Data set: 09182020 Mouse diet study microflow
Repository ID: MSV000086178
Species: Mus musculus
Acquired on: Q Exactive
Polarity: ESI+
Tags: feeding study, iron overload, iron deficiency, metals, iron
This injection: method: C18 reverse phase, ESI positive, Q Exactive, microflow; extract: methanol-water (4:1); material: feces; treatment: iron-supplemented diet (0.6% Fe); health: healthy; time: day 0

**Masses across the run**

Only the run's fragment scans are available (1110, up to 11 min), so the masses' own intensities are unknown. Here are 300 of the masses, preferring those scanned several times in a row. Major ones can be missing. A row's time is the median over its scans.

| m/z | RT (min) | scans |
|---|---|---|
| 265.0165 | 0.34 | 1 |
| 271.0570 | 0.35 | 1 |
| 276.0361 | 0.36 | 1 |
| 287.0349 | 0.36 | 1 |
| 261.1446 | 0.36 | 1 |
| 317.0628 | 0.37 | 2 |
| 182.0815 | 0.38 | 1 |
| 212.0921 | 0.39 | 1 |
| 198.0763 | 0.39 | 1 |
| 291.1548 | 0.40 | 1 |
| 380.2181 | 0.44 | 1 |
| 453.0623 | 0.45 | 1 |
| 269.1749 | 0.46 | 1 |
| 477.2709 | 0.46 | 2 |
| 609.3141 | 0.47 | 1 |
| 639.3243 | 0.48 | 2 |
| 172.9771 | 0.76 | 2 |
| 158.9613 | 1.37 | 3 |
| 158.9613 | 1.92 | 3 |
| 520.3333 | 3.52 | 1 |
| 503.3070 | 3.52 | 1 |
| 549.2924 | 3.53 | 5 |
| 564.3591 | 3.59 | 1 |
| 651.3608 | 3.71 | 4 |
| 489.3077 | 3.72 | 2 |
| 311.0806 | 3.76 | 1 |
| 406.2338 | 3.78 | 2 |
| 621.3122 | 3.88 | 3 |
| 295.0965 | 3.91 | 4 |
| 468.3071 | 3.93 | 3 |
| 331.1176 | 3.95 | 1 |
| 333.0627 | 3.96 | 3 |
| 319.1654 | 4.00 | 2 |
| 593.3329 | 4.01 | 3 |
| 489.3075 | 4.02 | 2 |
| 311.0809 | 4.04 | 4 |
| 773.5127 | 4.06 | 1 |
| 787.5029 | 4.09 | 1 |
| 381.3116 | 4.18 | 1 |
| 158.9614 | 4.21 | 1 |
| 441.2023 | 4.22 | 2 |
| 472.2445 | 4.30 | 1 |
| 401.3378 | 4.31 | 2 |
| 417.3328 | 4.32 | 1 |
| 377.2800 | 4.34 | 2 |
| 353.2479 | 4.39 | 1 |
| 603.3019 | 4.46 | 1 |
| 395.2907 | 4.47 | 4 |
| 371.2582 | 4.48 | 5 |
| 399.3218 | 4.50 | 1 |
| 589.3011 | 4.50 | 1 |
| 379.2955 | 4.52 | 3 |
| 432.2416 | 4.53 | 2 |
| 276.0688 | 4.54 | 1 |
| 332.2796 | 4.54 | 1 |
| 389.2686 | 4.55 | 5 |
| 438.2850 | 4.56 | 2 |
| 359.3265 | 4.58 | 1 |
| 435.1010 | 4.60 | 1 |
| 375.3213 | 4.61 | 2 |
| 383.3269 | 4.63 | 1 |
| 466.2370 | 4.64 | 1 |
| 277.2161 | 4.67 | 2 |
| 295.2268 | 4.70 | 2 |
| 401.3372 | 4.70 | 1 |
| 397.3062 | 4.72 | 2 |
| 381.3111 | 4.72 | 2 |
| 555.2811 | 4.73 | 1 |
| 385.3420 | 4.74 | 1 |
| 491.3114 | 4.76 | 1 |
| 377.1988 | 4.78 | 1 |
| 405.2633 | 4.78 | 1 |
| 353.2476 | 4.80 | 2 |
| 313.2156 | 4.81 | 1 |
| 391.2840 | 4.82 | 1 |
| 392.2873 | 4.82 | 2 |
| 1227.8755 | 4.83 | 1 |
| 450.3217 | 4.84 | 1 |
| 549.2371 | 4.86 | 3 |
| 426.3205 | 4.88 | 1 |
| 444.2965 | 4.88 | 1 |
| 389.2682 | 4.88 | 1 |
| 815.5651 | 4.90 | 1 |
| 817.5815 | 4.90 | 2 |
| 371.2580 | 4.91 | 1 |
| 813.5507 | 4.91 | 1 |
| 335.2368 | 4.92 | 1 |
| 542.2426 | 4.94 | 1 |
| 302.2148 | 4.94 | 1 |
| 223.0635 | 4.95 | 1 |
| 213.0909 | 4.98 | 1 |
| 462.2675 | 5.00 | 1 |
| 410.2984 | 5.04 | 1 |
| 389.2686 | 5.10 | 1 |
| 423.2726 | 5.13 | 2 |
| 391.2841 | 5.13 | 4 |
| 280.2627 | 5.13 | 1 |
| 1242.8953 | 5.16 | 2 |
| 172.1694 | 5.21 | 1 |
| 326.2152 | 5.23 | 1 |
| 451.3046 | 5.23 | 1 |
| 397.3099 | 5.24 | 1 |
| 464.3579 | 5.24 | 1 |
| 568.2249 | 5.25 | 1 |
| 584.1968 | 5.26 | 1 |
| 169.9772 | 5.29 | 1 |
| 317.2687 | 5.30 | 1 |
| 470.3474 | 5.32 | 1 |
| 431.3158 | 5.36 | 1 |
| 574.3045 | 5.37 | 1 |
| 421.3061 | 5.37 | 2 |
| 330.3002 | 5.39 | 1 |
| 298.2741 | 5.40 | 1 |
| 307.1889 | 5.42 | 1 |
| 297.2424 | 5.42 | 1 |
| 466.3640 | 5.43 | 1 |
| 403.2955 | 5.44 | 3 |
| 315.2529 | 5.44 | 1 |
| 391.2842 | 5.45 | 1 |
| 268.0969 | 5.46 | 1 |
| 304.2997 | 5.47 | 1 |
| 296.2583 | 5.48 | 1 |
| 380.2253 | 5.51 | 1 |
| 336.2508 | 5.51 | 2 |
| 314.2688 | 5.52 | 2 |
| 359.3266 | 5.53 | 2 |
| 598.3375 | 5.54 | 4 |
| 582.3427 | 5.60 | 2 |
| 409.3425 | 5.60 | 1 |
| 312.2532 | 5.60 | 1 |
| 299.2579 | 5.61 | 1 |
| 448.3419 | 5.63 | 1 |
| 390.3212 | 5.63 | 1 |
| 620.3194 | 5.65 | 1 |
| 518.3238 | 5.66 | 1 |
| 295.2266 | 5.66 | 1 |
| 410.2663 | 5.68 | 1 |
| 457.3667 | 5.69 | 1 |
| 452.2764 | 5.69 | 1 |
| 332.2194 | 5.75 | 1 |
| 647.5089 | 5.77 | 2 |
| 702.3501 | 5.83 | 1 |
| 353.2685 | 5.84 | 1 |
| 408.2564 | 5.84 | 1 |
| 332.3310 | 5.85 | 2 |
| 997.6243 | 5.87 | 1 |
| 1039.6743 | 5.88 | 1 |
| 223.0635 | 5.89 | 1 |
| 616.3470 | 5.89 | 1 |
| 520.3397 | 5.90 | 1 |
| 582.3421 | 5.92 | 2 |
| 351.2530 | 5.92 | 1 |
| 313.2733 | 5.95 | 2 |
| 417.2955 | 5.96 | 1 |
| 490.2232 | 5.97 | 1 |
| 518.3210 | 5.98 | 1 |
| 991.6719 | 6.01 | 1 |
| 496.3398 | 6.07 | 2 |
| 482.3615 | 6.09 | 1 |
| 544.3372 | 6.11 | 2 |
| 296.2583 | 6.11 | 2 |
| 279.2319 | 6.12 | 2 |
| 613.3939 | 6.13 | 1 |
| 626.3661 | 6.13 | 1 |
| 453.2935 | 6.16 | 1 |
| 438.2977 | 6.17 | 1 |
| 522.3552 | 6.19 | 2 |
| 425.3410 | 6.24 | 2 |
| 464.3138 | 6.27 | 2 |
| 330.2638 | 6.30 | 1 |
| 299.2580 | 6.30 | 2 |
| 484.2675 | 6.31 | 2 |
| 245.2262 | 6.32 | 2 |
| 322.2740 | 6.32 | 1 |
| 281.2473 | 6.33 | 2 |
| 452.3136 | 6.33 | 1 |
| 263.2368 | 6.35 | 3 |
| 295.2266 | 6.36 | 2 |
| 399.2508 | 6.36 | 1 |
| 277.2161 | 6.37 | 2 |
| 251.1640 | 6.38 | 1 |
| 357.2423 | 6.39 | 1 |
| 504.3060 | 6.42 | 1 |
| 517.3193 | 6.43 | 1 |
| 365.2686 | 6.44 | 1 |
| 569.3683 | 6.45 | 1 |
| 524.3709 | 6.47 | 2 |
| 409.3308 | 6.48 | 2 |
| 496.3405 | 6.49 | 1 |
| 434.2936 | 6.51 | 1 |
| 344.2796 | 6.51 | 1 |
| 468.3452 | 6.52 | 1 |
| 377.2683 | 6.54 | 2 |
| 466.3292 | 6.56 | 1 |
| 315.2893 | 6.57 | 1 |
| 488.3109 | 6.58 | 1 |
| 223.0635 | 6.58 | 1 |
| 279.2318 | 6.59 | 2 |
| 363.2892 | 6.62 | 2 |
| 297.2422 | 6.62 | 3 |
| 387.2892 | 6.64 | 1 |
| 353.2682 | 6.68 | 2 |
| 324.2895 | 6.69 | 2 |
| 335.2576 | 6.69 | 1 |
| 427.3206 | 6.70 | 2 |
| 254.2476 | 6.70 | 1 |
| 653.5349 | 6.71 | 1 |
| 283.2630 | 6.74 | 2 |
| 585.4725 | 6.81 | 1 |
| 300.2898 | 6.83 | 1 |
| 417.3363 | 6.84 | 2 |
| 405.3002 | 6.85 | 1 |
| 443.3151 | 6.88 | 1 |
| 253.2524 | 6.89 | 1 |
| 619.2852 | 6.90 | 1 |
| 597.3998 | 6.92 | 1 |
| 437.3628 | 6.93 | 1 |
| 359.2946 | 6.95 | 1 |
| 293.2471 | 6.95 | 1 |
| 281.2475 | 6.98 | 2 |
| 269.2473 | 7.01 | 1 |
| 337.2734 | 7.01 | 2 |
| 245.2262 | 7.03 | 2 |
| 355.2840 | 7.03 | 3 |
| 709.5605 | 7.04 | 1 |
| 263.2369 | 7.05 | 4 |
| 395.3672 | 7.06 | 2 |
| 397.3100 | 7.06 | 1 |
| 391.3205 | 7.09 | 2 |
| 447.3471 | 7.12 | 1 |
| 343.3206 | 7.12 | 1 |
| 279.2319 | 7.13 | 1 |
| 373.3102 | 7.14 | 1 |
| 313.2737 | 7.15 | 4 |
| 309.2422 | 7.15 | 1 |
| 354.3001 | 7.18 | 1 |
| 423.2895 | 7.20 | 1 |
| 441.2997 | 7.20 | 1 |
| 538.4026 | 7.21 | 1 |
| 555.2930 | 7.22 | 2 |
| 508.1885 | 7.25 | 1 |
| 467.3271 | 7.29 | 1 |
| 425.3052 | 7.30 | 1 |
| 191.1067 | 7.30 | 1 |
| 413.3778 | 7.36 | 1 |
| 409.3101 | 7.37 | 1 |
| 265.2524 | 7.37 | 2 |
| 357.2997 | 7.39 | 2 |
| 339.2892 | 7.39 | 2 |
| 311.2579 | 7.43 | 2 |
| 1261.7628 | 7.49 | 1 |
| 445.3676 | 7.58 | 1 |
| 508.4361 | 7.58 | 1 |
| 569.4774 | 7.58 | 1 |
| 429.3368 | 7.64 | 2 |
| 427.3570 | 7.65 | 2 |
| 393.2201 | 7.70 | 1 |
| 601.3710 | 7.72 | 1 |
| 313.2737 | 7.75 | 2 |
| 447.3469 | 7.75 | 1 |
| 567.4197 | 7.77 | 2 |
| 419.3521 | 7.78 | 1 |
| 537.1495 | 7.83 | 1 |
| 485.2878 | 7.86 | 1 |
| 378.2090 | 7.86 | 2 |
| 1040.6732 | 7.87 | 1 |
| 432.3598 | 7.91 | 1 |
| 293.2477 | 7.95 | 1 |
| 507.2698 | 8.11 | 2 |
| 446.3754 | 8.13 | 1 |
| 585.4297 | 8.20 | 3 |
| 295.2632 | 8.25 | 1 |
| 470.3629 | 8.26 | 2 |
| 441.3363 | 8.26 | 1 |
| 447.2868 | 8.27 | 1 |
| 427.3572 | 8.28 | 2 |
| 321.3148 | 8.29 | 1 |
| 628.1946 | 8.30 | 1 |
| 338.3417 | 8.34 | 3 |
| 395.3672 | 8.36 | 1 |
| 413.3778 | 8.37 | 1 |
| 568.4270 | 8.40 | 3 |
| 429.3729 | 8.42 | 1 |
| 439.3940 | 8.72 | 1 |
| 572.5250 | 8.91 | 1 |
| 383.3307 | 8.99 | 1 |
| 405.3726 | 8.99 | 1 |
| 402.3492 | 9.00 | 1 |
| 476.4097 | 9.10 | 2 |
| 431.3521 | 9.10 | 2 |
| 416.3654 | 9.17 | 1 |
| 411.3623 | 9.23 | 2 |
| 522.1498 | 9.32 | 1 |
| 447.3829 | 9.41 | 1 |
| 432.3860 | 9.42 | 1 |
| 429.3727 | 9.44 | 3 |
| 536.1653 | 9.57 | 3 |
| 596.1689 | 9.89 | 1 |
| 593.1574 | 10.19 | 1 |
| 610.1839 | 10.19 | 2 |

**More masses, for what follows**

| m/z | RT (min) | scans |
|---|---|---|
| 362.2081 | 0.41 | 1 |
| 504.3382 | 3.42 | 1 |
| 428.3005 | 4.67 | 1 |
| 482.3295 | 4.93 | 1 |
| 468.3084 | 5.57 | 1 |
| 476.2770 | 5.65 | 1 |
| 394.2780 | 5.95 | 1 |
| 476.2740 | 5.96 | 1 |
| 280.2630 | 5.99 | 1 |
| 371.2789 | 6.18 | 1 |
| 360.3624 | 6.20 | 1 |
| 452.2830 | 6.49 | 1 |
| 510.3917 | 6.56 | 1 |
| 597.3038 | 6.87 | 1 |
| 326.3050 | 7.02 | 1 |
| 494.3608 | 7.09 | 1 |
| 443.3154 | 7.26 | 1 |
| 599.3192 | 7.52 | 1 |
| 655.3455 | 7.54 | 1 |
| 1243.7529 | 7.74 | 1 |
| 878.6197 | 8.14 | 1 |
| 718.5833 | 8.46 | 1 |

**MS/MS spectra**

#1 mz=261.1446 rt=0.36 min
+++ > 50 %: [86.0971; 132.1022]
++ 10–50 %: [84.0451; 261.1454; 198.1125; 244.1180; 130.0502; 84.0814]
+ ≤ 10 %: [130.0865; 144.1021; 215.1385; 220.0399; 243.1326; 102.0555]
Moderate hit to gamma-Glutamylleucine, CC(C)CC(NC(=O)CCC(N)C(=O)O)C(=O)O; C11H20N2O5 as [M+H]+. The formula is firmer than the structure. Compound class: Organic acids and derivatives / Carboxylic acids and derivatives.
Annotated peaks: m/z 261.1454 C11H21N2O5+ precursor | m/z 244.1180 C11H18NO5+ loss of NH3 | m/z 198.1125 C10H16NO3+ loss of CH5NO2 | m/z 132.1022 C6H14NO2+ loss of C5H7NO3 | m/z 130.0502 C5H8NO3+ loss of C6H13NO2 | m/z 102.0555 C4H8NO2+ loss of C7H13NO3 | m/z 86.0971 C5H12N+ loss of C6H9NO5 | m/z 84.0451 C4H6NO+ loss of C7H15NO4

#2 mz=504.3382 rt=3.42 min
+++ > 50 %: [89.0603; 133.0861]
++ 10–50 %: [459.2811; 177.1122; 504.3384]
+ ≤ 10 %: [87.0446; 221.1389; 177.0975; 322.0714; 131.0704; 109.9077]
[M+NH4]+ of C22H46O11; best candidate, uncertain: CCOCCOCCOCCOCCOCCOCCOCCOCCOCCOCCO. Class: Organooxygen compounds.
Candidates for C22H46O11 [M+NH4]+, with the chance of each: CCOCCOCCOCCOCCOCCOCCOCCOCCOCCOCCO, p=64% | OCCOCCOCCOCCOCCCCOCCOCCOCCOCCOCCO, p=3% | other, p=33%
Annotated peaks: m/z 504.3384 C22H50NO11+ precursor | m/z 459.2811 C20H43O11+ loss of C2H7N | m/z 221.1389 C10H21O5+ | m/z 177.1122 C8H17O4+ | m/z 133.0861 C6H13O3+ | m/z 89.0603 C4H9O2+ | m/z 87.0446 C4H7O2+

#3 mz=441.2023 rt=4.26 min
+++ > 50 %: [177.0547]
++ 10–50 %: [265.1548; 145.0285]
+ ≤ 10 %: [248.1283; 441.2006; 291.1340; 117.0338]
Level 2: Diferuloyl putrescine | C24H28N2O6 | [M+H]+ | COc1cc(C=CC(=O)NCCCCNC(=O)C=Cc2ccc(O)c(OC)c2)ccc1O No standard was run, so an isomer is possible. Belongs to Benzenoids / Phenols.
Annotated peaks: m/z 441.2006 C24H29N2O6+ precursor | m/z 291.1340 C15H19N2O4+ (piece *C(=O)NCCCCNC(=O)C=Cc1ccc(O)c(OC)c1) | m/z 265.1548 C14H21N2O3+ (piece *NCCCCNC(=O)C=Cc1ccc(O)c(OC)c1) | m/z 248.1283 C14H18NO3+ (piece *CCCCNC(=O)C=Cc1ccc(O)c(OC)c1) | m/z 177.0547 C10H9O3+ feruloyl acylium | m/z 145.0285 C9H5O2+ | m/z 117.0338 C8H5O+

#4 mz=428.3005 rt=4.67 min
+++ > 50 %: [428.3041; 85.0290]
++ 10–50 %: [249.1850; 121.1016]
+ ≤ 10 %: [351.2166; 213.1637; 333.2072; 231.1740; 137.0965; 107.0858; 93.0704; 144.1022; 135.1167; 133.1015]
Lipid: CAR 16:2;O2 (C23H41NO6, [M+H]+). Only the carbons, unsaturation and extra oxygens of the chain are known.
Annotated peaks: m/z 428.3041 C23H42NO6+ precursor | m/z 351.2166 C20H31O5+ | m/z 333.2072 C20H29O4+ | m/z 249.1850 C16H25O2+ loss of C7H17NO4 | m/z 213.1637 C16H21+ | m/z 144.1022 C7H14NO2+ | m/z 137.0965 C9H13O+ | m/z 135.1167 C10H15+ | m/z 133.1015 C10H13+ | m/z 107.0858 C8H11+ | m/z 93.0704 C7H9+ | m/z 85.0290 C4H5O2+

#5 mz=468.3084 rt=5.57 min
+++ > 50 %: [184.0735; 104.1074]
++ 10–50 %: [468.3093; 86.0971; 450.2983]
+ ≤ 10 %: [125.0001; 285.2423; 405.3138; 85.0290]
Level 3: LPC 14:0 | C22H46NO7P | [M+H]+.
Annotated peaks: m/z 468.3093 C22H47NO7P+ precursor | m/z 450.2983 C22H45NO6P+ loss of H2O | m/z 184.0735 C5H15NO4P+ | m/z 125.0001 C2H6O4P+ | m/z 104.1074 C5H14NO+ | m/z 86.0971 C5H12N+

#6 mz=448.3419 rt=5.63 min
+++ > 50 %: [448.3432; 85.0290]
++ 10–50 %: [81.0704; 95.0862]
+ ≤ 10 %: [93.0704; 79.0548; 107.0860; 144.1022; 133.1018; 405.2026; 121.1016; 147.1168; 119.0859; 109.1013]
C27H45NO4, [M+H]+: CAR 20:4 or an isomer (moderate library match). Class: acylcarnitine.
Annotated peaks: m/z 448.3432 C27H46NO4+ precursor | m/z 147.1168 C11H15+ | m/z 144.1022 C7H14NO2+ | m/z 133.1018 C10H13+ | m/z 119.0859 C9H11+ | m/z 109.1013 C8H13+ | m/z 107.0860 C8H11+ | m/z 95.0862 C7H11+ | m/z 93.0704 C7H9+ | m/z 85.0290 C4H5O2+ | m/z 81.0704 C6H9+ | m/z 79.0548 C6H7+

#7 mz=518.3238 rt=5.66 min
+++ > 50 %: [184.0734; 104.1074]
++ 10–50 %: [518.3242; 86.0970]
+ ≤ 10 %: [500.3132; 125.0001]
Level 3: LPC 18:3 | C26H48NO7P | [M+H]+.
Annotated peaks: m/z 518.3242 C26H49NO7P+ precursor | m/z 500.3132 C26H47NO6P+ loss of H2O | m/z 184.0734 C5H15NO4P+ | m/z 125.0001 C2H6O4P+ | m/z 104.1074 C5H14NO+ | m/z 86.0970 C5H12N+

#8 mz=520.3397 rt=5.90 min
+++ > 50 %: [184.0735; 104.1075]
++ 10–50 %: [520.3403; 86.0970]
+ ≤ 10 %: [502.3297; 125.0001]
LPC 18:2, C26H50NO7P, [M+H]+; lysophosphatidylcholine by its class-specific fragments. The chain is known only by its carbons and double bonds.
Annotated peaks: m/z 520.3403 C26H51NO7P+ precursor | m/z 502.3297 C26H49NO6P+ loss of H2O | m/z 184.0735 C5H15NO4P+ | m/z 125.0001 C2H6O4P+ | m/z 104.1075 C5H14NO+ | m/z 86.0970 C5H12N+

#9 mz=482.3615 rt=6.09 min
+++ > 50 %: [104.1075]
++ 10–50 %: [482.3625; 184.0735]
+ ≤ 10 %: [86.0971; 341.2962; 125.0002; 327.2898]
Probably LPC O-16:0, C24H52NO6P, as [M+H]+.
Annotated peaks: m/z 482.3625 C24H53NO6P+ precursor | m/z 184.0735 C5H15NO4P+ | m/z 125.0002 C2H6O4P+ | m/z 104.1075 C5H14NO+ | m/z 86.0971 C5H12N+

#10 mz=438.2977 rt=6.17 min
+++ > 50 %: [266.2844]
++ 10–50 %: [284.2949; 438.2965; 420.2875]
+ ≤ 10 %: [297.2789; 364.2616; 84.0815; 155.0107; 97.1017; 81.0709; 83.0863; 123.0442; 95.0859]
[M+H]+ of LPE O-16:1, C21H44NO6P; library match, given at the level the spectrum supports. Class: ether lysophosphatidylethanolamine.
Annotated peaks: m/z 438.2965 C21H45NO6P+ precursor | m/z 420.2875 C21H43NO5P+ loss of H2O | m/z 364.2616 C18H39NO4P+ loss of C3H6O2 | m/z 284.2949 C18H38NO+ loss of C3H7O5P | m/z 266.2844 C18H36N+ loss of C3H9O6P | m/z 155.0107 C3H8O5P+ | m/z 97.1017 C7H13+ | m/z 95.0859 C7H11+ | m/z 84.0815 C5H10N+ | m/z 83.0863 C6H11+ | m/z 81.0709 C6H9+

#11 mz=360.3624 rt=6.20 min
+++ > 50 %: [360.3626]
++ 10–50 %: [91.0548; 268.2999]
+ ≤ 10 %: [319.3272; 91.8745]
Tentatively Cetalkonium, CCCCCCCCCCCCCCCC[N+](C)(C)Cc1ccccc1 or a related isomer (C25H46N, [M]+). Class: Benzene and substituted derivatives.
Annotated peaks: m/z 360.3626 C25H46N+ precursor | m/z 268.2999 C18H38N+ loss of C7H8 | m/z 91.0548 C7H7+

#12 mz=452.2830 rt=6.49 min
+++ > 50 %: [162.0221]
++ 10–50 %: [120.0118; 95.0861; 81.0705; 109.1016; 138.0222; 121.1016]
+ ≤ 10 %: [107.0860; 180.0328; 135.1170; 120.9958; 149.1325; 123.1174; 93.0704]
[M+H]+ of C25H41NO4S; best candidate, uncertain: CC(=O)NC(CS(=O)CC=C(C)CCC=C(C)CCC=C(C)CCC=C(C)C)C(=O)O.
Candidates for C25H41NO4S [M+H]+, with the chance of each: CC(=O)NC(CS(=O)CC=C(C)CCC=C(C)CCC=C(C)CCC=C(C)C)C(=O)O, p=52% | other, p=48%
Annotated peaks: m/z 180.0328 C5H10NO4S+ | m/z 162.0221 C5H8NO3S+ | m/z 149.1325 C11H17+ | m/z 138.0222 C3H8NO3S+ | m/z 135.1170 C10H15+ | m/z 123.1174 C9H15+ | m/z 120.9958 C3H5O3S+ | m/z 120.0118 C3H6NO2S+ | m/z 109.1016 C8H13+ | m/z 107.0860 C8H11+ | m/z 95.0861 C7H11+ | m/z 93.0704 C7H9+ | m/z 81.0705 C6H9+

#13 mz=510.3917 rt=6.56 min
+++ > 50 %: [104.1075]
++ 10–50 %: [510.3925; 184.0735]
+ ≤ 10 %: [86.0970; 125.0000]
Probably LPC O-18:0, C26H56NO6P, as [M+H]+.
Annotated peaks: m/z 510.3925 C26H57NO6P+ precursor | m/z 184.0735 C5H15NO4P+ | m/z 125.0000 C2H6O4P+ | m/z 104.1075 C5H14NO+ | m/z 86.0970 C5H12N+

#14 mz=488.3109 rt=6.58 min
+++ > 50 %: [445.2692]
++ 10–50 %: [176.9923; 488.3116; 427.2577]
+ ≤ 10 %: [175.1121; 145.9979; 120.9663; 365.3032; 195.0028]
Probably LPE O-18:1, C23H48NO6P, as [M+Na]+.
Annotated peaks: m/z 488.3116 C23H48NNaO6P+ precursor | m/z 445.2692 C21H43NaO6P+ loss of C2H5N | m/z 176.9923 C3H7NaO5P+

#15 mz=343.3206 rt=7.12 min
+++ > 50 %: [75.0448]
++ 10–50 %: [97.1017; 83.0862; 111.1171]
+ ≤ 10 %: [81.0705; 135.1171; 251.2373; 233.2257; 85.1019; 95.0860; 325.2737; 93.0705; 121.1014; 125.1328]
Probably MG O-18:1, C21H42O3, as [M+H]+.
Annotated peaks: m/z 135.1171 C10H15+ | m/z 111.1171 C8H15+ | m/z 97.1017 C7H13+ | m/z 95.0860 C7H11+ | m/z 93.0705 C7H9+ | m/z 85.1019 C6H13+ | m/z 83.0862 C6H11+ | m/z 81.0705 C6H9+ | m/z 75.0448 C3H7O2+

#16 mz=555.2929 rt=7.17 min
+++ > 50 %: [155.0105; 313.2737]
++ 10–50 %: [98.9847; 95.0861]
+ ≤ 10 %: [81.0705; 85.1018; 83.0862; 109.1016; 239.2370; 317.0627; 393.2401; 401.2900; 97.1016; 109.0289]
Probably LPI 16:0, C25H49O12P, as [M+H-H2O]+.
Annotated peaks: m/z 401.2900 C22H41O6+ loss of C3H7O5P | m/z 393.2401 C19H38O6P+ loss of C6H10O5 | m/z 313.2737 C19H37O3+ | m/z 239.2370 C16H31O+ | m/z 155.0105 C3H8O5P+ | m/z 109.1016 C8H13+ | m/z 109.0289 C6H5O2+ | m/z 98.9847 H4O4P+ | m/z 97.1016 C7H13+ | m/z 95.0861 C7H11+ | m/z 85.1018 C6H13+ | m/z 83.0862 C6H11+ | m/z 81.0705 C6H9+

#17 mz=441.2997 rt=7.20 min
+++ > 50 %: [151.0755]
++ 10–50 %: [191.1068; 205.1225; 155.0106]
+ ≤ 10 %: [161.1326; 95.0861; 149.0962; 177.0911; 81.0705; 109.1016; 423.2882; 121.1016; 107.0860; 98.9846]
Tentatively 13'-carboxy-gamma-tocotrienol, CC(=CCCC(C)=CCCC1(C)CCc2cc(O)c(C)c(C)c2O1)CCC=C(C)C(=O)O or a related isomer (C28H40O4, [M+H]+). Class: Prenol lipids.
Candidates for C28H40O4 [M+H]+, with the chance of each: 13'-carboxy-gamma-tocotrienol, CC(=CCCC(C)=CCCC1(C)CCc2cc(O)c(C)c(C)c2O1)CCC=C(C)C(=O)O, p=41% | CC(=CCCC(C)=CCCC1(C)CCc2c(C)c(O)cc(C)c2O1)CCC=C(C)C(=O)O, p=5% | other, p=54%
Annotated peaks: m/z 205.1225 C13H17O2+ | m/z 191.1068 C12H15O2+ | m/z 177.0911 C11H13O2+ | m/z 161.1326 C12H17+ | m/z 151.0755 C9H11O2+ | m/z 149.0962 C10H13O+ | m/z 109.1016 C8H13+ | m/z 107.0860 C8H11+ | m/z 95.0861 C7H11+ | m/z 81.0705 C6H9+

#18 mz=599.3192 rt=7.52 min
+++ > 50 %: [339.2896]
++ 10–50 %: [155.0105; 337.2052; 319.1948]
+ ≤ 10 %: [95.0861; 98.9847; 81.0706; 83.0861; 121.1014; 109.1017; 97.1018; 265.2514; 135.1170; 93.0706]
Lipid LPI 18:1 (C27H51O12P, [M+H]+); chains and positions are not fixed.
Annotated peaks: m/z 339.2896 C21H39O3+ | m/z 155.0105 C3H8O5P+ | m/z 135.1170 C10H15+ | m/z 109.1017 C8H13+ | m/z 98.9847 H4O4P+ | m/z 97.1018 C7H13+ | m/z 95.0861 C7H11+ | m/z 83.0861 C6H11+ | m/z 81.0706 C6H9+

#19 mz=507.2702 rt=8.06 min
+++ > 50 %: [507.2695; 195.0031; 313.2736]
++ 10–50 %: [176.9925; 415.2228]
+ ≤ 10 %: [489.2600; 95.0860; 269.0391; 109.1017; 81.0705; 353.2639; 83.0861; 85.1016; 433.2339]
Lipid LPG 16:0 (C22H45O9P, [M+Na]+); chains and positions are not fixed.
Annotated peaks: m/z 507.2695 C22H45NaO9P+ precursor | m/z 489.2600 C22H43NaO8P+ loss of H2O | m/z 433.2339 C19H39NaO7P+ loss of C3H6O2 | m/z 415.2228 C19H37NaO6P+ loss of C3H8O3 | m/z 313.2736 C19H37O3+ loss of C3H8NaO6P | m/z 195.0031 C3H9NaO6P+ | m/z 176.9925 C3H7NaO5P+ | m/z 109.1017 C8H13+ | m/z 95.0860 C7H11+ | m/z 85.1016 C6H13+ | m/z 83.0861 C6H11+ | m/z 81.0705 C6H9+

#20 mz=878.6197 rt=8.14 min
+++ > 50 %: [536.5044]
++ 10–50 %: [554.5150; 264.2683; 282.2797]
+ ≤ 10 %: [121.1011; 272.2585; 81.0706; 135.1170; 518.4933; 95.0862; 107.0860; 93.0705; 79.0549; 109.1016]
A weak lead: Hex2Cer 34:1;O3, C46H87NO14, [M+H]+.
Annotated peaks: m/z 554.5150 C34H68NO4+ | m/z 536.5044 C34H66NO3+ | m/z 518.4933 C34H64NO2+ | m/z 282.2797 C18H36NO+ | m/z 272.2585 C16H34NO2+ | m/z 264.2683 C18H34N+ | m/z 135.1170 C10H15+ | m/z 107.0860 C8H11+ | m/z 95.0862 C7H11+ | m/z 93.0705 C7H9+ | m/z 81.0706 C6H9+ | m/z 79.0549 C6H7+

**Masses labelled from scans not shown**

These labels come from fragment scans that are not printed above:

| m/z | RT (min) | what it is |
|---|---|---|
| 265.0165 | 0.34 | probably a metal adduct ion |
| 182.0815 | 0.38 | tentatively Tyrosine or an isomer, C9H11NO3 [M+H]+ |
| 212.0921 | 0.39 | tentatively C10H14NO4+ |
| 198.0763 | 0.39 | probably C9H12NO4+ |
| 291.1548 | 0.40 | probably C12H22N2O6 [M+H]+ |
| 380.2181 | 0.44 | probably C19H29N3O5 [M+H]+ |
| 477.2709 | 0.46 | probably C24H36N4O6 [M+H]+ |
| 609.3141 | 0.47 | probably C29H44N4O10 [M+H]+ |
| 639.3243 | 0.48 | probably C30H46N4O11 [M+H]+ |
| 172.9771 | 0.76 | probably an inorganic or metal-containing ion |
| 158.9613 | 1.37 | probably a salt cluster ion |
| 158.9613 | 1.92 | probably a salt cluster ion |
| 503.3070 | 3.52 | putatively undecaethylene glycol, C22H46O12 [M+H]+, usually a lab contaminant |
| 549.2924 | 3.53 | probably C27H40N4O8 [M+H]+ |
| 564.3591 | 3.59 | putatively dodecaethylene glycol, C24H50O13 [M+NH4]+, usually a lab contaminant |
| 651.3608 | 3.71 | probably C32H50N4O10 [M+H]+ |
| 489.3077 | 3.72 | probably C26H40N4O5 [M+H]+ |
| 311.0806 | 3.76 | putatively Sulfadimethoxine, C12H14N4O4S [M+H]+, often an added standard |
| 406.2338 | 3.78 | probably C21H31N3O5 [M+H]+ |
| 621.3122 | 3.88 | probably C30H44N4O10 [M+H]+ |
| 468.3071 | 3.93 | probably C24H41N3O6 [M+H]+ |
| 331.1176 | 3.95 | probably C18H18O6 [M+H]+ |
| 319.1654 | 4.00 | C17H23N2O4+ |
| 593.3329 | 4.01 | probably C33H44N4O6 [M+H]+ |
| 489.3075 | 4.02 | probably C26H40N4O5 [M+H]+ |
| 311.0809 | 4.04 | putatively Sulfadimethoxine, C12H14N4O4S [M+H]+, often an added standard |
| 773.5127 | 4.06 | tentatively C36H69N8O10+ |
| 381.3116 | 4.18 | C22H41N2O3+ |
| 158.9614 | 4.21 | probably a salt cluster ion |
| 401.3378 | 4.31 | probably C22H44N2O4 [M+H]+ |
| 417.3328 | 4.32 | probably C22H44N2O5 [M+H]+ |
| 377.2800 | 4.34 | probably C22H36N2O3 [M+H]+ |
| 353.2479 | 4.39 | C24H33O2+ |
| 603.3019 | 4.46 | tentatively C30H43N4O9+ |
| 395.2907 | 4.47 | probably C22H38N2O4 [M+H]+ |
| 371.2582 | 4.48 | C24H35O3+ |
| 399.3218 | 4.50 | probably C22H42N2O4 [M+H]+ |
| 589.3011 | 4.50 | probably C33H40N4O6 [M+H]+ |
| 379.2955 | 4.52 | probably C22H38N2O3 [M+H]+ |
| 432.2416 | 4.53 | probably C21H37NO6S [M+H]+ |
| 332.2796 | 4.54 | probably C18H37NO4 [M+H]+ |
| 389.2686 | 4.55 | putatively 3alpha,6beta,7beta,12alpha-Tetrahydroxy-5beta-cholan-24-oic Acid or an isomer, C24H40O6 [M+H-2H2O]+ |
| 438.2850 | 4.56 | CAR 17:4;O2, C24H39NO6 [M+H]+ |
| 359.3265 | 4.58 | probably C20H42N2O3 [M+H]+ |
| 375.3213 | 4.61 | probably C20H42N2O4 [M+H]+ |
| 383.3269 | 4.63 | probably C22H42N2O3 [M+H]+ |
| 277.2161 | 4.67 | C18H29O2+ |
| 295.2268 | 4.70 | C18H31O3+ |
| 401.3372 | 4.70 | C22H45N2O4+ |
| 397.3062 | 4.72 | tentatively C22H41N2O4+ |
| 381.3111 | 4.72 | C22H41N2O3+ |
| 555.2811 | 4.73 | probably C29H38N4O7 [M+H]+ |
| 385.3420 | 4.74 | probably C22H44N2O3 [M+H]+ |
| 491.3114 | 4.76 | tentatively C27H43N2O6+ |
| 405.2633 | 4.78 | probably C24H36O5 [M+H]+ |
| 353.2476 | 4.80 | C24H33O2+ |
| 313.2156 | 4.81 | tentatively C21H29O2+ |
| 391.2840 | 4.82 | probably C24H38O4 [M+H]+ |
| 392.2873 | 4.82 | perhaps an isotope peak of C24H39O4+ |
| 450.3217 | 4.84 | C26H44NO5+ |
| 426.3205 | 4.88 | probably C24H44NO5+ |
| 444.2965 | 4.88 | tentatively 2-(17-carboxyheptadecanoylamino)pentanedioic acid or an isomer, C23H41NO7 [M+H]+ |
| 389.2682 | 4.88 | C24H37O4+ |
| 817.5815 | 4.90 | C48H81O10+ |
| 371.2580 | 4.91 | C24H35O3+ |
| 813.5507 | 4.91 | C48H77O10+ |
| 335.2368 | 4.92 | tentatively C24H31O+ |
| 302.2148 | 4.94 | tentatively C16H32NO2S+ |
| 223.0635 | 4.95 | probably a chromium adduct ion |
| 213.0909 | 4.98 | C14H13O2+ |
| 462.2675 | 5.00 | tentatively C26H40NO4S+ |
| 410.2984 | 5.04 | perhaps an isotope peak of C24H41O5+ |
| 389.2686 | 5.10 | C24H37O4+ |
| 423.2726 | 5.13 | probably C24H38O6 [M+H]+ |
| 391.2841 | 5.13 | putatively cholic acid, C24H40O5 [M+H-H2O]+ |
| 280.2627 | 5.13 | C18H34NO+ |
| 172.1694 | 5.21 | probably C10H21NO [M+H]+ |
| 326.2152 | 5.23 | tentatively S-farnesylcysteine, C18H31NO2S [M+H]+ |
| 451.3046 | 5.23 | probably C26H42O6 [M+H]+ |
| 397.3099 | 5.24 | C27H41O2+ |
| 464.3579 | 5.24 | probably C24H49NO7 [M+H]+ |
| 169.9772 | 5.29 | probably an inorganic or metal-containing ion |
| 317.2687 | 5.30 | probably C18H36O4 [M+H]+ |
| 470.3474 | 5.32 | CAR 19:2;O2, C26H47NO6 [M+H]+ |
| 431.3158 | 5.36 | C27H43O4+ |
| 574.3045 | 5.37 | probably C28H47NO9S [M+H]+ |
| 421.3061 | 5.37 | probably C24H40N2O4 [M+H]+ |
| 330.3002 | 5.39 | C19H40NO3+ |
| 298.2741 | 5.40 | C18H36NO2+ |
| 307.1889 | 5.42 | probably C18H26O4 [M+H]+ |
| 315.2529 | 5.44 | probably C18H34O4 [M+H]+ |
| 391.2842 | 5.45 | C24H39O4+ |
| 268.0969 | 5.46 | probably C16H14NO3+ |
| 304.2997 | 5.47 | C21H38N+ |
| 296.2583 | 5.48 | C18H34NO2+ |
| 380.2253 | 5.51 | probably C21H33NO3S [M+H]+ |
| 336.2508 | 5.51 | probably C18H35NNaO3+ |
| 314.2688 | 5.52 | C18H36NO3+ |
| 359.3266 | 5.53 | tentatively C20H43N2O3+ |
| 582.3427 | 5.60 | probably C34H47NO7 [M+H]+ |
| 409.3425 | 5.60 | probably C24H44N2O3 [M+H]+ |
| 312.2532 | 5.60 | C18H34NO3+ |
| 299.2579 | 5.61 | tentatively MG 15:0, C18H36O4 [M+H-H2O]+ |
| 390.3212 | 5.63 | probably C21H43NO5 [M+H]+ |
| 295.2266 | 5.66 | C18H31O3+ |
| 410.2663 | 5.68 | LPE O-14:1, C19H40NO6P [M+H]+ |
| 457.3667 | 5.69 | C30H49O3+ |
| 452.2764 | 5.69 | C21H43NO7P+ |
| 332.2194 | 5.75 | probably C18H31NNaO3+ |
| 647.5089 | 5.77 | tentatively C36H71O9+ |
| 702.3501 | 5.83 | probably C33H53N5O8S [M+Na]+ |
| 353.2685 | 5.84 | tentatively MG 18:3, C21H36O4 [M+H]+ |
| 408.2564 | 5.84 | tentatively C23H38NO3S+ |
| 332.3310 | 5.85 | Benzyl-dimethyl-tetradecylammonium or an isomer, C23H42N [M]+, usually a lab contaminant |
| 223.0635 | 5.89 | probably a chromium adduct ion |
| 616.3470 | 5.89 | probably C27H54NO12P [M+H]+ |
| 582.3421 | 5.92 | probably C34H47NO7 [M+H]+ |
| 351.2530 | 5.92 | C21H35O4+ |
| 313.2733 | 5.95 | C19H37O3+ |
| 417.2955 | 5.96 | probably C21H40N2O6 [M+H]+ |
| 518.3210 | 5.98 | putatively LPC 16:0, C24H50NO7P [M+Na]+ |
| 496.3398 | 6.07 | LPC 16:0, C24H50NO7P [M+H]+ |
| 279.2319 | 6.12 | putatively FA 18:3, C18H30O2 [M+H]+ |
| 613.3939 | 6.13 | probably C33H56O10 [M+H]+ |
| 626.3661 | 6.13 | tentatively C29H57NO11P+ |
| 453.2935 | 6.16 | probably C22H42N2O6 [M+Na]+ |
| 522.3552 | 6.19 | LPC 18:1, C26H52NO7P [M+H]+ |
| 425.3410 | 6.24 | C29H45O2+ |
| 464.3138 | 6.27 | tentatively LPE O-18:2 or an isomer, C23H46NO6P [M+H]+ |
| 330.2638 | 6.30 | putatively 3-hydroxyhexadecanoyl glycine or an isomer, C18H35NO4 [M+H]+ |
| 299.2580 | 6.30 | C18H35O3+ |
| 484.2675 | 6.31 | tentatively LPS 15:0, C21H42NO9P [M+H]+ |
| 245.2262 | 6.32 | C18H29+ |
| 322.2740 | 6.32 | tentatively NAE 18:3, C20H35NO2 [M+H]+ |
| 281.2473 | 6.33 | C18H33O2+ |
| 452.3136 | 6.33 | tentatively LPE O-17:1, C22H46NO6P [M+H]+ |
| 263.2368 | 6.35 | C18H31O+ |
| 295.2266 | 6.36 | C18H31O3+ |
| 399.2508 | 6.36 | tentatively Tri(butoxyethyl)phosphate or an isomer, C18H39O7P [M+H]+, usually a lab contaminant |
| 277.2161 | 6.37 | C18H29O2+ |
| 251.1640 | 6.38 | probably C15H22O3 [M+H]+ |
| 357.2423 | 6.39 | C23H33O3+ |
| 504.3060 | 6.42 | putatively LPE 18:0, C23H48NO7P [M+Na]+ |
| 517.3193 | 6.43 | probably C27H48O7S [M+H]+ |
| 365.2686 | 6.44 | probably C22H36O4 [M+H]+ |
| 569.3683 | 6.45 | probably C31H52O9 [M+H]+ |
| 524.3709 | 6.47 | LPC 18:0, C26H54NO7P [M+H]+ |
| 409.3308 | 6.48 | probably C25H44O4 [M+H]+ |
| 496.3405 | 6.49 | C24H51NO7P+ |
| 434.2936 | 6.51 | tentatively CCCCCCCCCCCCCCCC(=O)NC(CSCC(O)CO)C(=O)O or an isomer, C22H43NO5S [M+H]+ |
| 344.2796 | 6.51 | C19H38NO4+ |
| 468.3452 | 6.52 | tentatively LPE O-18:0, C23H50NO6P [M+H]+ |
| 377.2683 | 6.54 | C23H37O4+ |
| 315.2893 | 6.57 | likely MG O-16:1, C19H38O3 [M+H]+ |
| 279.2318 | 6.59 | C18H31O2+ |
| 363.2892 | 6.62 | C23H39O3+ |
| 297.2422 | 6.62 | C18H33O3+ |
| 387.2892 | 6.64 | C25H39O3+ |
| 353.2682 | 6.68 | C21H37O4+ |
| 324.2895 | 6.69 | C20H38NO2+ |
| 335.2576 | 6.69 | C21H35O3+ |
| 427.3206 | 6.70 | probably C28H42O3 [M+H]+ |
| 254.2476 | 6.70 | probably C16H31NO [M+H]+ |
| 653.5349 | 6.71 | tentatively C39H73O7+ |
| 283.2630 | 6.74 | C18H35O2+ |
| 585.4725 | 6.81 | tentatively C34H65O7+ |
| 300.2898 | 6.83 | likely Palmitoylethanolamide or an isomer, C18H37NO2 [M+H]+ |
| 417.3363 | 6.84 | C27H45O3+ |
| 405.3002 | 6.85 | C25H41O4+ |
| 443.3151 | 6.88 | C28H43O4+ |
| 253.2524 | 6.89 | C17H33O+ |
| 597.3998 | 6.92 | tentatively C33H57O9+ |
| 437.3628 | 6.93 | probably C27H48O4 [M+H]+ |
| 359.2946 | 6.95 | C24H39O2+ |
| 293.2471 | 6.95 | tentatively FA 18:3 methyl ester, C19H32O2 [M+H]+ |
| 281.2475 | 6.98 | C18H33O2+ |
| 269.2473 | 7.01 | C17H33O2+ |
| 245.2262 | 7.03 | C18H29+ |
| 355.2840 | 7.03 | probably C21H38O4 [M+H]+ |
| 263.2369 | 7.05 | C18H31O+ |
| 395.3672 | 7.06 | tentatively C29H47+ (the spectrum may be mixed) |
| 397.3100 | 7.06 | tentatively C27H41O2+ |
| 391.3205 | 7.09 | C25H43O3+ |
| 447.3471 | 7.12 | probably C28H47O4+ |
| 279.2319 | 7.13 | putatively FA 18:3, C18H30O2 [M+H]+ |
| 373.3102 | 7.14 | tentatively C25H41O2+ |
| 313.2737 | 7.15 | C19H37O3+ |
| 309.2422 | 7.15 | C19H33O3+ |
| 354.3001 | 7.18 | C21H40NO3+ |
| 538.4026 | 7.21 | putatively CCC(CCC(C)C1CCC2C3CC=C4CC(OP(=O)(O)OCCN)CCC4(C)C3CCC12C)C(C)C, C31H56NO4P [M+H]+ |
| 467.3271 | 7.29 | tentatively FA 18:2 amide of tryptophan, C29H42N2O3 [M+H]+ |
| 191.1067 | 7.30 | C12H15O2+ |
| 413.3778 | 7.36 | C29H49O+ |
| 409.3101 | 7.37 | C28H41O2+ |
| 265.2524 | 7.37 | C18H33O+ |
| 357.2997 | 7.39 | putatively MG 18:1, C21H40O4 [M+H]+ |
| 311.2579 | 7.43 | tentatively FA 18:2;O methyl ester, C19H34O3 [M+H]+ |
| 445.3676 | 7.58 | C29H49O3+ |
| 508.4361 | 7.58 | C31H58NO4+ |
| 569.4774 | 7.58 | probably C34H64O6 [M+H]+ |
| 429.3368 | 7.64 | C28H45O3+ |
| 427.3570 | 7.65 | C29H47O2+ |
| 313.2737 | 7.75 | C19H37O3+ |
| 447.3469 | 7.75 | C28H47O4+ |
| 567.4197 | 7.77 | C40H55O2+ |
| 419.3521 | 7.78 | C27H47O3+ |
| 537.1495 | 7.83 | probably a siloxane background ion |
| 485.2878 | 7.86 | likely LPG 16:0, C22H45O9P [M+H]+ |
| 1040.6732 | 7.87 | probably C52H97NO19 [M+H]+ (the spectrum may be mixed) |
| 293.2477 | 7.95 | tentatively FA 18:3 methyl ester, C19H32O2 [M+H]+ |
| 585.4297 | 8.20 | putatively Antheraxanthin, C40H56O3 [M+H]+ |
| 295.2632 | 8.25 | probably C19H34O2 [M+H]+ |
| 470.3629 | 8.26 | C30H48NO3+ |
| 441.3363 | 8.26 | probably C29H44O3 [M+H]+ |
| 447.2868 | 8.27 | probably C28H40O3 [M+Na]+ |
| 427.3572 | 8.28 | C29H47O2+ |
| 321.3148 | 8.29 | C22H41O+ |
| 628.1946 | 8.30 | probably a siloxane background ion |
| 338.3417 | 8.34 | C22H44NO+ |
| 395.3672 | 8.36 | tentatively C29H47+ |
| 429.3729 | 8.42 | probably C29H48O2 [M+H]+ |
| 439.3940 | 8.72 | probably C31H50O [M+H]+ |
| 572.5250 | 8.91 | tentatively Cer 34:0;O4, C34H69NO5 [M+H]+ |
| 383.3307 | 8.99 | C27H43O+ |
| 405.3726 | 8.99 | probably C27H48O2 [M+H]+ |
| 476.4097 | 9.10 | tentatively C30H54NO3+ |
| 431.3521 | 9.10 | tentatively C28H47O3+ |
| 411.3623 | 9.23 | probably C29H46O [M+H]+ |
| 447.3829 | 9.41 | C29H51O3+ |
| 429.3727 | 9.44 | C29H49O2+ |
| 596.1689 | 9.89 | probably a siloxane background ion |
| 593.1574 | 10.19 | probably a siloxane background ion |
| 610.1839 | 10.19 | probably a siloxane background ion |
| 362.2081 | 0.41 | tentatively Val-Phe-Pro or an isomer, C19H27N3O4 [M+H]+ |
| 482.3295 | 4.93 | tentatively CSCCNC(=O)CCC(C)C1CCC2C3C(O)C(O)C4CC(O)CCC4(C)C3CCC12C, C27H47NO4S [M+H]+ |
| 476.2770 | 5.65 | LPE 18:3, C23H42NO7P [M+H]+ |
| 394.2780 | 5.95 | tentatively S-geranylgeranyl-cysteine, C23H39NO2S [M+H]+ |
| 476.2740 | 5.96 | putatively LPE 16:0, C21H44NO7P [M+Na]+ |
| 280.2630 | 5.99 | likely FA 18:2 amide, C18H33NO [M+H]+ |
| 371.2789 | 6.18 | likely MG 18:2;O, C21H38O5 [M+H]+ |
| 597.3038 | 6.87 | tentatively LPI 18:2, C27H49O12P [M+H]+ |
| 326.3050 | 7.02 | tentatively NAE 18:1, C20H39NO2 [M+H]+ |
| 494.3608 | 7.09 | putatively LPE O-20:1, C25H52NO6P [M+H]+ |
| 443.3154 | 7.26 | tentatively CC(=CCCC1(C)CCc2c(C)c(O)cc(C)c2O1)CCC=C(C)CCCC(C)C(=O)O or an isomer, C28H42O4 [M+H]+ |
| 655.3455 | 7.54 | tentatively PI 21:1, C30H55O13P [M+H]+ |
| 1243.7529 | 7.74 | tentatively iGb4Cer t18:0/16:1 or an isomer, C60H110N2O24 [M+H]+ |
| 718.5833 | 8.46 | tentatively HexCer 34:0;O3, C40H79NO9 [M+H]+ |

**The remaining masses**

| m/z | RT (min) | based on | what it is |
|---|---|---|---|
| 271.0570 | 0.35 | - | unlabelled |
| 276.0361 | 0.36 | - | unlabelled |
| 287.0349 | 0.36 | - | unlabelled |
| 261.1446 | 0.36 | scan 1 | tentatively gamma-Glutamylleucine or an isomer, C11H20N2O5 [M+H]+ |
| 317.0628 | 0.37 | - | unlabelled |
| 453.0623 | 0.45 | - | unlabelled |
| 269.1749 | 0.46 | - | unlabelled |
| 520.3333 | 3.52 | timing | probably [M+NH4]+ of the molecule that gives 503.3070 (putatively undecaethylene glycol), usually a lab contaminant |
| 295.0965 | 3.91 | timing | probably [M+H-2H2O]+ of the molecule that gives 331.1176 (C18H18O6) |
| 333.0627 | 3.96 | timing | probably [M+Na]+ of the molecule that gives 311.0809 (putatively Sulfadimethoxine), often an added standard |
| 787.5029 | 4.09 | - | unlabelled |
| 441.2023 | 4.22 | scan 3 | putatively Diferuloyl putrescine, C24H28N2O6 [M+H]+ |
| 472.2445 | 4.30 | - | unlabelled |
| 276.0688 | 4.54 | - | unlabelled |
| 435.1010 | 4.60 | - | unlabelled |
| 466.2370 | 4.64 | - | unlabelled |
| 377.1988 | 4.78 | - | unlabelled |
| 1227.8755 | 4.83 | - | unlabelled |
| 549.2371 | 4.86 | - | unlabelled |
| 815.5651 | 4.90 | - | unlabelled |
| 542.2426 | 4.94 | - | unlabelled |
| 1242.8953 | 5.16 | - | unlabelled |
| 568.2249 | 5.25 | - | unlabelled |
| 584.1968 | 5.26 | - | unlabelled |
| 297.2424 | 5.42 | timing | probably [M+H-H2O]+ of the molecule that gives 315.2529 (C18H34O4) |
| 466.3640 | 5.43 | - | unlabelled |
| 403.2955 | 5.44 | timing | probably [M+H-H2O]+ of the molecule that gives 421.3061 (C24H40N2O4) |
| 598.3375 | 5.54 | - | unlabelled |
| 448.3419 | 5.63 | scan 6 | tentatively CAR 20:4 or an isomer, C27H45NO4 [M+H]+ |
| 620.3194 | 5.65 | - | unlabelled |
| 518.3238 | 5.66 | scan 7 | LPC 18:3, C26H48NO7P [M+H]+ |
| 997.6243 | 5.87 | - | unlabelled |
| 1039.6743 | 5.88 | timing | probably [2M+H]+ of the molecule that gives 520.3397 (LPC 18:2) |
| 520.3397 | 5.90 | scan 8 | LPC 18:2, C26H50NO7P [M+H]+ |
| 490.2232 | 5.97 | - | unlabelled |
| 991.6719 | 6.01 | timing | probably [2M+H]+ of the molecule that gives 496.3398 (LPC 16:0) |
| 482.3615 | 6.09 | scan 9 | likely LPC O-16:0, C24H52NO6P [M+H]+ |
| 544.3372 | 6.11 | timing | probably [M+Na]+ of the molecule that gives 522.3552 (LPC 18:1) |
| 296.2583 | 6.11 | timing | probably [M+NH4]+ of the molecule that gives 279.2319 (putatively FA 18:3) |
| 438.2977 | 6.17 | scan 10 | putatively LPE O-16:1, C21H44NO6P [M+H]+ |
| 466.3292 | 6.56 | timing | probably [M+H]+ of the molecule that gives 488.3109 (likely LPE O-18:1) |
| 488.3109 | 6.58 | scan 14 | likely LPE O-18:1, C23H48NO6P [M+Na]+ |
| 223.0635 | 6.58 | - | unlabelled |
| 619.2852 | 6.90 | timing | probably [M+Na]+ of the molecule that gives 597.3038 (tentatively LPI 18:2) |
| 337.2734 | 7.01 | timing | probably [M+H-H2O]+ of the molecule that gives 355.2840 (C21H38O4) |
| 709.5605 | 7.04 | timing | probably [2M+H]+ of the molecule that gives 355.2840 (C21H38O4) |
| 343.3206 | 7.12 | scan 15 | likely MG O-18:1, C21H42O3 [M+H]+ |
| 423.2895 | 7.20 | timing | probably [M+H-H2O]+ of the molecule that gives 441.2997 (tentatively 13'-carboxy-gamma-tocotrienol or an isomer) |
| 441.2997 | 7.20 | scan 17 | tentatively 13'-carboxy-gamma-tocotrienol or an isomer, C28H40O4 [M+H]+ |
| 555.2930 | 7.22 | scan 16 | likely LPI 16:0, C25H49O12P [M+H-H2O]+ |
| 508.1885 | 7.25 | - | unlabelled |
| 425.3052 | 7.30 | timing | probably [M+H-H2O]+ of the molecule that gives 443.3154 (C28H42O4) |
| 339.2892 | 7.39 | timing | probably [M+H-H2O]+ of the molecule that gives 357.2997 (putatively MG 18:1) |
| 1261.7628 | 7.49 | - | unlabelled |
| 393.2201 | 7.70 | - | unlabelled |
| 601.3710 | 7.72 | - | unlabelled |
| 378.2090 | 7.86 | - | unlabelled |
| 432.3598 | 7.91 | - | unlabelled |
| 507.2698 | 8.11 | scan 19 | LPG 16:0, C22H45O9P [M+Na]+ |
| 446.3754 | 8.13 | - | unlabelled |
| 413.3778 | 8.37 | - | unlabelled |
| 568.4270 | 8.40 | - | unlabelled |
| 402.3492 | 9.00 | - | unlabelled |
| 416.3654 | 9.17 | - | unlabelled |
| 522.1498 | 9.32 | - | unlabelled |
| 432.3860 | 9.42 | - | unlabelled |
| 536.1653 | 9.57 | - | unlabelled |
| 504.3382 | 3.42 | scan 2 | tentatively CCOCCOCCOCCOCCOCCOCCOCCOCCOCCOCCO, C22H46O11 [M+NH4]+, usually a lab contaminant |
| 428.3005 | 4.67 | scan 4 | CAR 16:2;O2, C23H41NO6 [M+H]+ |
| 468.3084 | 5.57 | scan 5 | LPC 14:0, C22H46NO7P [M+H]+ |
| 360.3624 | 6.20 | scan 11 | tentatively Cetalkonium or an isomer, C25H46N [M]+, usually a lab contaminant |
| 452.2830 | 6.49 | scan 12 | tentatively CC(=O)NC(CS(=O)CC=C(C)CCC=C(C)CCC=C(C)CCC=C(C)C)C(=O)O, C25H41NO4S [M+H]+ |
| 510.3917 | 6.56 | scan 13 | likely LPC O-18:0, C26H56NO6P [M+H]+ |
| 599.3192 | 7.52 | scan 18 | LPI 18:1, C27H51O12P [M+H]+ |
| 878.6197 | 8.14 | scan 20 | tentatively Hex2Cer 34:1;O3, C46H87NO14 [M+H]+ |

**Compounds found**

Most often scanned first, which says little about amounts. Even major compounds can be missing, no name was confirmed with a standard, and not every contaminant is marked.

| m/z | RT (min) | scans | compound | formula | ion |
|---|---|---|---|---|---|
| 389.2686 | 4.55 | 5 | putatively 3alpha,6beta,7beta,12alpha-Tetrahydroxy-5beta-cholan-24-oic Acid or an isomer | C24H40O6 | [M+H-2H2O]+ |
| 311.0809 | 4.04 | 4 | putatively Sulfadimethoxine, often an added standard | C12H14N4O4S | [M+H]+ |
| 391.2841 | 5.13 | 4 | putatively cholic acid | C24H40O5 | [M+H-H2O]+ |
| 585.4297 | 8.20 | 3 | putatively Antheraxanthin | C40H56O3 | [M+H]+ |
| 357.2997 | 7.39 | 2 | putatively MG 18:1 | C21H40O4 | [M+H]+ |
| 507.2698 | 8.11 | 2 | LPG 16:0 | C22H45O9P | [M+Na]+ |
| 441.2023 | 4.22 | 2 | putatively Diferuloyl putrescine | C24H28N2O6 | [M+H]+ |
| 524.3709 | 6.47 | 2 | LPC 18:0 | C26H54NO7P | [M+H]+ |
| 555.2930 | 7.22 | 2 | likely LPI 16:0 | C25H49O12P | [M+H-H2O]+ |
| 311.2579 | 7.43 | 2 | tentatively FA 18:2;O methyl ester | C19H34O3 | [M+H]+ |
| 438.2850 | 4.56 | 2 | CAR 17:4;O2 | C24H39NO6 | [M+H]+ |
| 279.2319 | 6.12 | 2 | putatively FA 18:3 | C18H30O2 | [M+H]+ |
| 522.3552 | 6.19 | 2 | LPC 18:1 | C26H52NO7P | [M+H]+ |
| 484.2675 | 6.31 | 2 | tentatively LPS 15:0 | C21H42NO9P | [M+H]+ |
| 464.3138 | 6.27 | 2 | tentatively LPE O-18:2 or an isomer | C23H46NO6P | [M+H]+ |
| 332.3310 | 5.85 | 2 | Benzyl-dimethyl-tetradecylammonium or an isomer, usually a lab contaminant | C23H42N | [M]+ |
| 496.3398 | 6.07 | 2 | LPC 16:0 | C24H50NO7P | [M+H]+ |
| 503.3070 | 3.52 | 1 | putatively undecaethylene glycol, usually a lab contaminant | C22H46O12 | [M+H]+ |
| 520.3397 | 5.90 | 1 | LPC 18:2 | C26H50NO7P | [M+H]+ |
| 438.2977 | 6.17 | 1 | putatively LPE O-16:1 | C21H44NO6P | [M+H]+ |
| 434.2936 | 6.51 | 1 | tentatively CCCCCCCCCCCCCCCC(=O)NC(CSCC(O)CO)C(=O)O or an isomer | C22H43NO5S | [M+H]+ |
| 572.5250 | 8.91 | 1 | tentatively Cer 34:0;O4 | C34H69NO5 | [M+H]+ |
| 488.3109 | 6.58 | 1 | likely LPE O-18:1 | C23H48NO6P | [M+Na]+ |
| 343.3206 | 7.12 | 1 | likely MG O-18:1 | C21H42O3 | [M+H]+ |
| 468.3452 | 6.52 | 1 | tentatively LPE O-18:0 | C23H50NO6P | [M+H]+ |
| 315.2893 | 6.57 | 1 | likely MG O-16:1 | C19H38O3 | [M+H]+ |
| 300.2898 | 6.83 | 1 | likely Palmitoylethanolamide or an isomer | C18H37NO2 | [M+H]+ |
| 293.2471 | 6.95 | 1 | tentatively FA 18:3 methyl ester | C19H32O2 | [M+H]+ |
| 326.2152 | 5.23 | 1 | tentatively S-farnesylcysteine | C18H31NO2S | [M+H]+ |
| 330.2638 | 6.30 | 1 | putatively 3-hydroxyhexadecanoyl glycine or an isomer | C18H35NO4 | [M+H]+ |
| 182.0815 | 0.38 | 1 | tentatively Tyrosine or an isomer | C9H11NO3 | [M+H]+ |
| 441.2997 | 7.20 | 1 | tentatively 13'-carboxy-gamma-tocotrienol or an isomer | C28H40O4 | [M+H]+ |
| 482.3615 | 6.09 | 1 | likely LPC O-16:0 | C24H52NO6P | [M+H]+ |
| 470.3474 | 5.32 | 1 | CAR 19:2;O2 | C26H47NO6 | [M+H]+ |
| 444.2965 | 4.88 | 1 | tentatively 2-(17-carboxyheptadecanoylamino)pentanedioic acid or an isomer | C23H41NO7 | [M+H]+ |
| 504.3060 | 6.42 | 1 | putatively LPE 18:0 | C23H48NO7P | [M+Na]+ |
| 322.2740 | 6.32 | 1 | tentatively NAE 18:3 | C20H35NO2 | [M+H]+ |
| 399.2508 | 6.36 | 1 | tentatively Tri(butoxyethyl)phosphate or an isomer, usually a lab contaminant | C18H39O7P | [M+H]+ |
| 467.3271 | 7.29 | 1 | tentatively FA 18:2 amide of tryptophan | C29H42N2O3 | [M+H]+ |
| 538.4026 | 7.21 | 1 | putatively CCC(CCC(C)C1CCC2C3CC=C4CC(OP(=O)(O)OCCN)CCC4(C)C3CCC12C)C(C)C | C31H56NO4P | [M+H]+ |
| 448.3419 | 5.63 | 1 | tentatively CAR 20:4 or an isomer | C27H45NO4 | [M+H]+ |
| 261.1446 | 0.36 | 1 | tentatively gamma-Glutamylleucine or an isomer | C11H20N2O5 | [M+H]+ |
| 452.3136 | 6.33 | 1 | tentatively LPE O-17:1 | C22H46NO6P | [M+H]+ |
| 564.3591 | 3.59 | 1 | putatively dodecaethylene glycol, usually a lab contaminant | C24H50O13 | [M+NH4]+ |
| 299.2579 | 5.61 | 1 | tentatively MG 15:0 | C18H36O4 | [M+H-H2O]+ |
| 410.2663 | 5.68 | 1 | LPE O-14:1 | C19H40NO6P | [M+H]+ |
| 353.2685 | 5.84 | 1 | tentatively MG 18:3 | C21H36O4 | [M+H]+ |
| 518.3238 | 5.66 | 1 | LPC 18:3 | C26H48NO7P | [M+H]+ |
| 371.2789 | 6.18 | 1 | likely MG 18:2;O | C21H38O5 | [M+H]+ |
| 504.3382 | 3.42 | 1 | tentatively CCOCCOCCOCCOCCOCCOCCOCCOCCOCCOCCO, usually a lab contaminant | C22H46O11 | [M+NH4]+ |
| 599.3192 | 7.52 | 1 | LPI 18:1 | C27H51O12P | [M+H]+ |
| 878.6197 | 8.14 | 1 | tentatively Hex2Cer 34:1;O3 | C46H87NO14 | [M+H]+ |
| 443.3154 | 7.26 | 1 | tentatively CC(=CCCC1(C)CCc2c(C)c(O)cc(C)c2O1)CCC=C(C)CCCC(C)C(=O)O or an isomer | C28H42O4 | [M+H]+ |
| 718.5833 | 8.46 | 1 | tentatively HexCer 34:0;O3 | C40H79NO9 | [M+H]+ |
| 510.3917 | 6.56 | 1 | likely LPC O-18:0 | C26H56NO6P | [M+H]+ |
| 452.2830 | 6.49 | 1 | tentatively CC(=O)NC(CS(=O)CC=C(C)CCC=C(C)CCC=C(C)CCC=C(C)C)C(=O)O | C25H41NO4S | [M+H]+ |
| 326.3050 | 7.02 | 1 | tentatively NAE 18:1 | C20H39NO2 | [M+H]+ |
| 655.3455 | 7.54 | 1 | tentatively PI 21:1 | C30H55O13P | [M+H]+ |
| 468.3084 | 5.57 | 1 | LPC 14:0 | C22H46NO7P | [M+H]+ |
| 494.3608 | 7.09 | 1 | putatively LPE O-20:1 | C25H52NO6P | [M+H]+ |
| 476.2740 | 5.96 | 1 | putatively LPE 16:0 | C21H44NO7P | [M+Na]+ |
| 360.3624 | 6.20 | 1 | tentatively Cetalkonium or an isomer, usually a lab contaminant | C25H46N | [M]+ |
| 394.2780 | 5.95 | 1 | tentatively S-geranylgeranyl-cysteine | C23H39NO2S | [M+H]+ |
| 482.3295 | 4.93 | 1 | tentatively CSCCNC(=O)CCC(C)C1CCC2C3C(O)C(O)C4CC(O)CCC4(C)C3CCC12C | C27H47NO4S | [M+H]+ |
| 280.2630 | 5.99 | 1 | likely FA 18:2 amide | C18H33NO | [M+H]+ |
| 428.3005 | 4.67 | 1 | CAR 16:2;O2 | C23H41NO6 | [M+H]+ |
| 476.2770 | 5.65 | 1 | LPE 18:3 | C23H42NO7P | [M+H]+ |
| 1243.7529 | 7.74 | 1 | tentatively iGb4Cer t18:0/16:1 or an isomer | C60H110N2O24 | [M+H]+ |
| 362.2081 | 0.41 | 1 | tentatively Val-Phe-Pro or an isomer | C19H27N3O4 | [M+H]+ |
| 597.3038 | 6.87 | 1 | tentatively LPI 18:2 | C27H49O12P | [M+H]+ |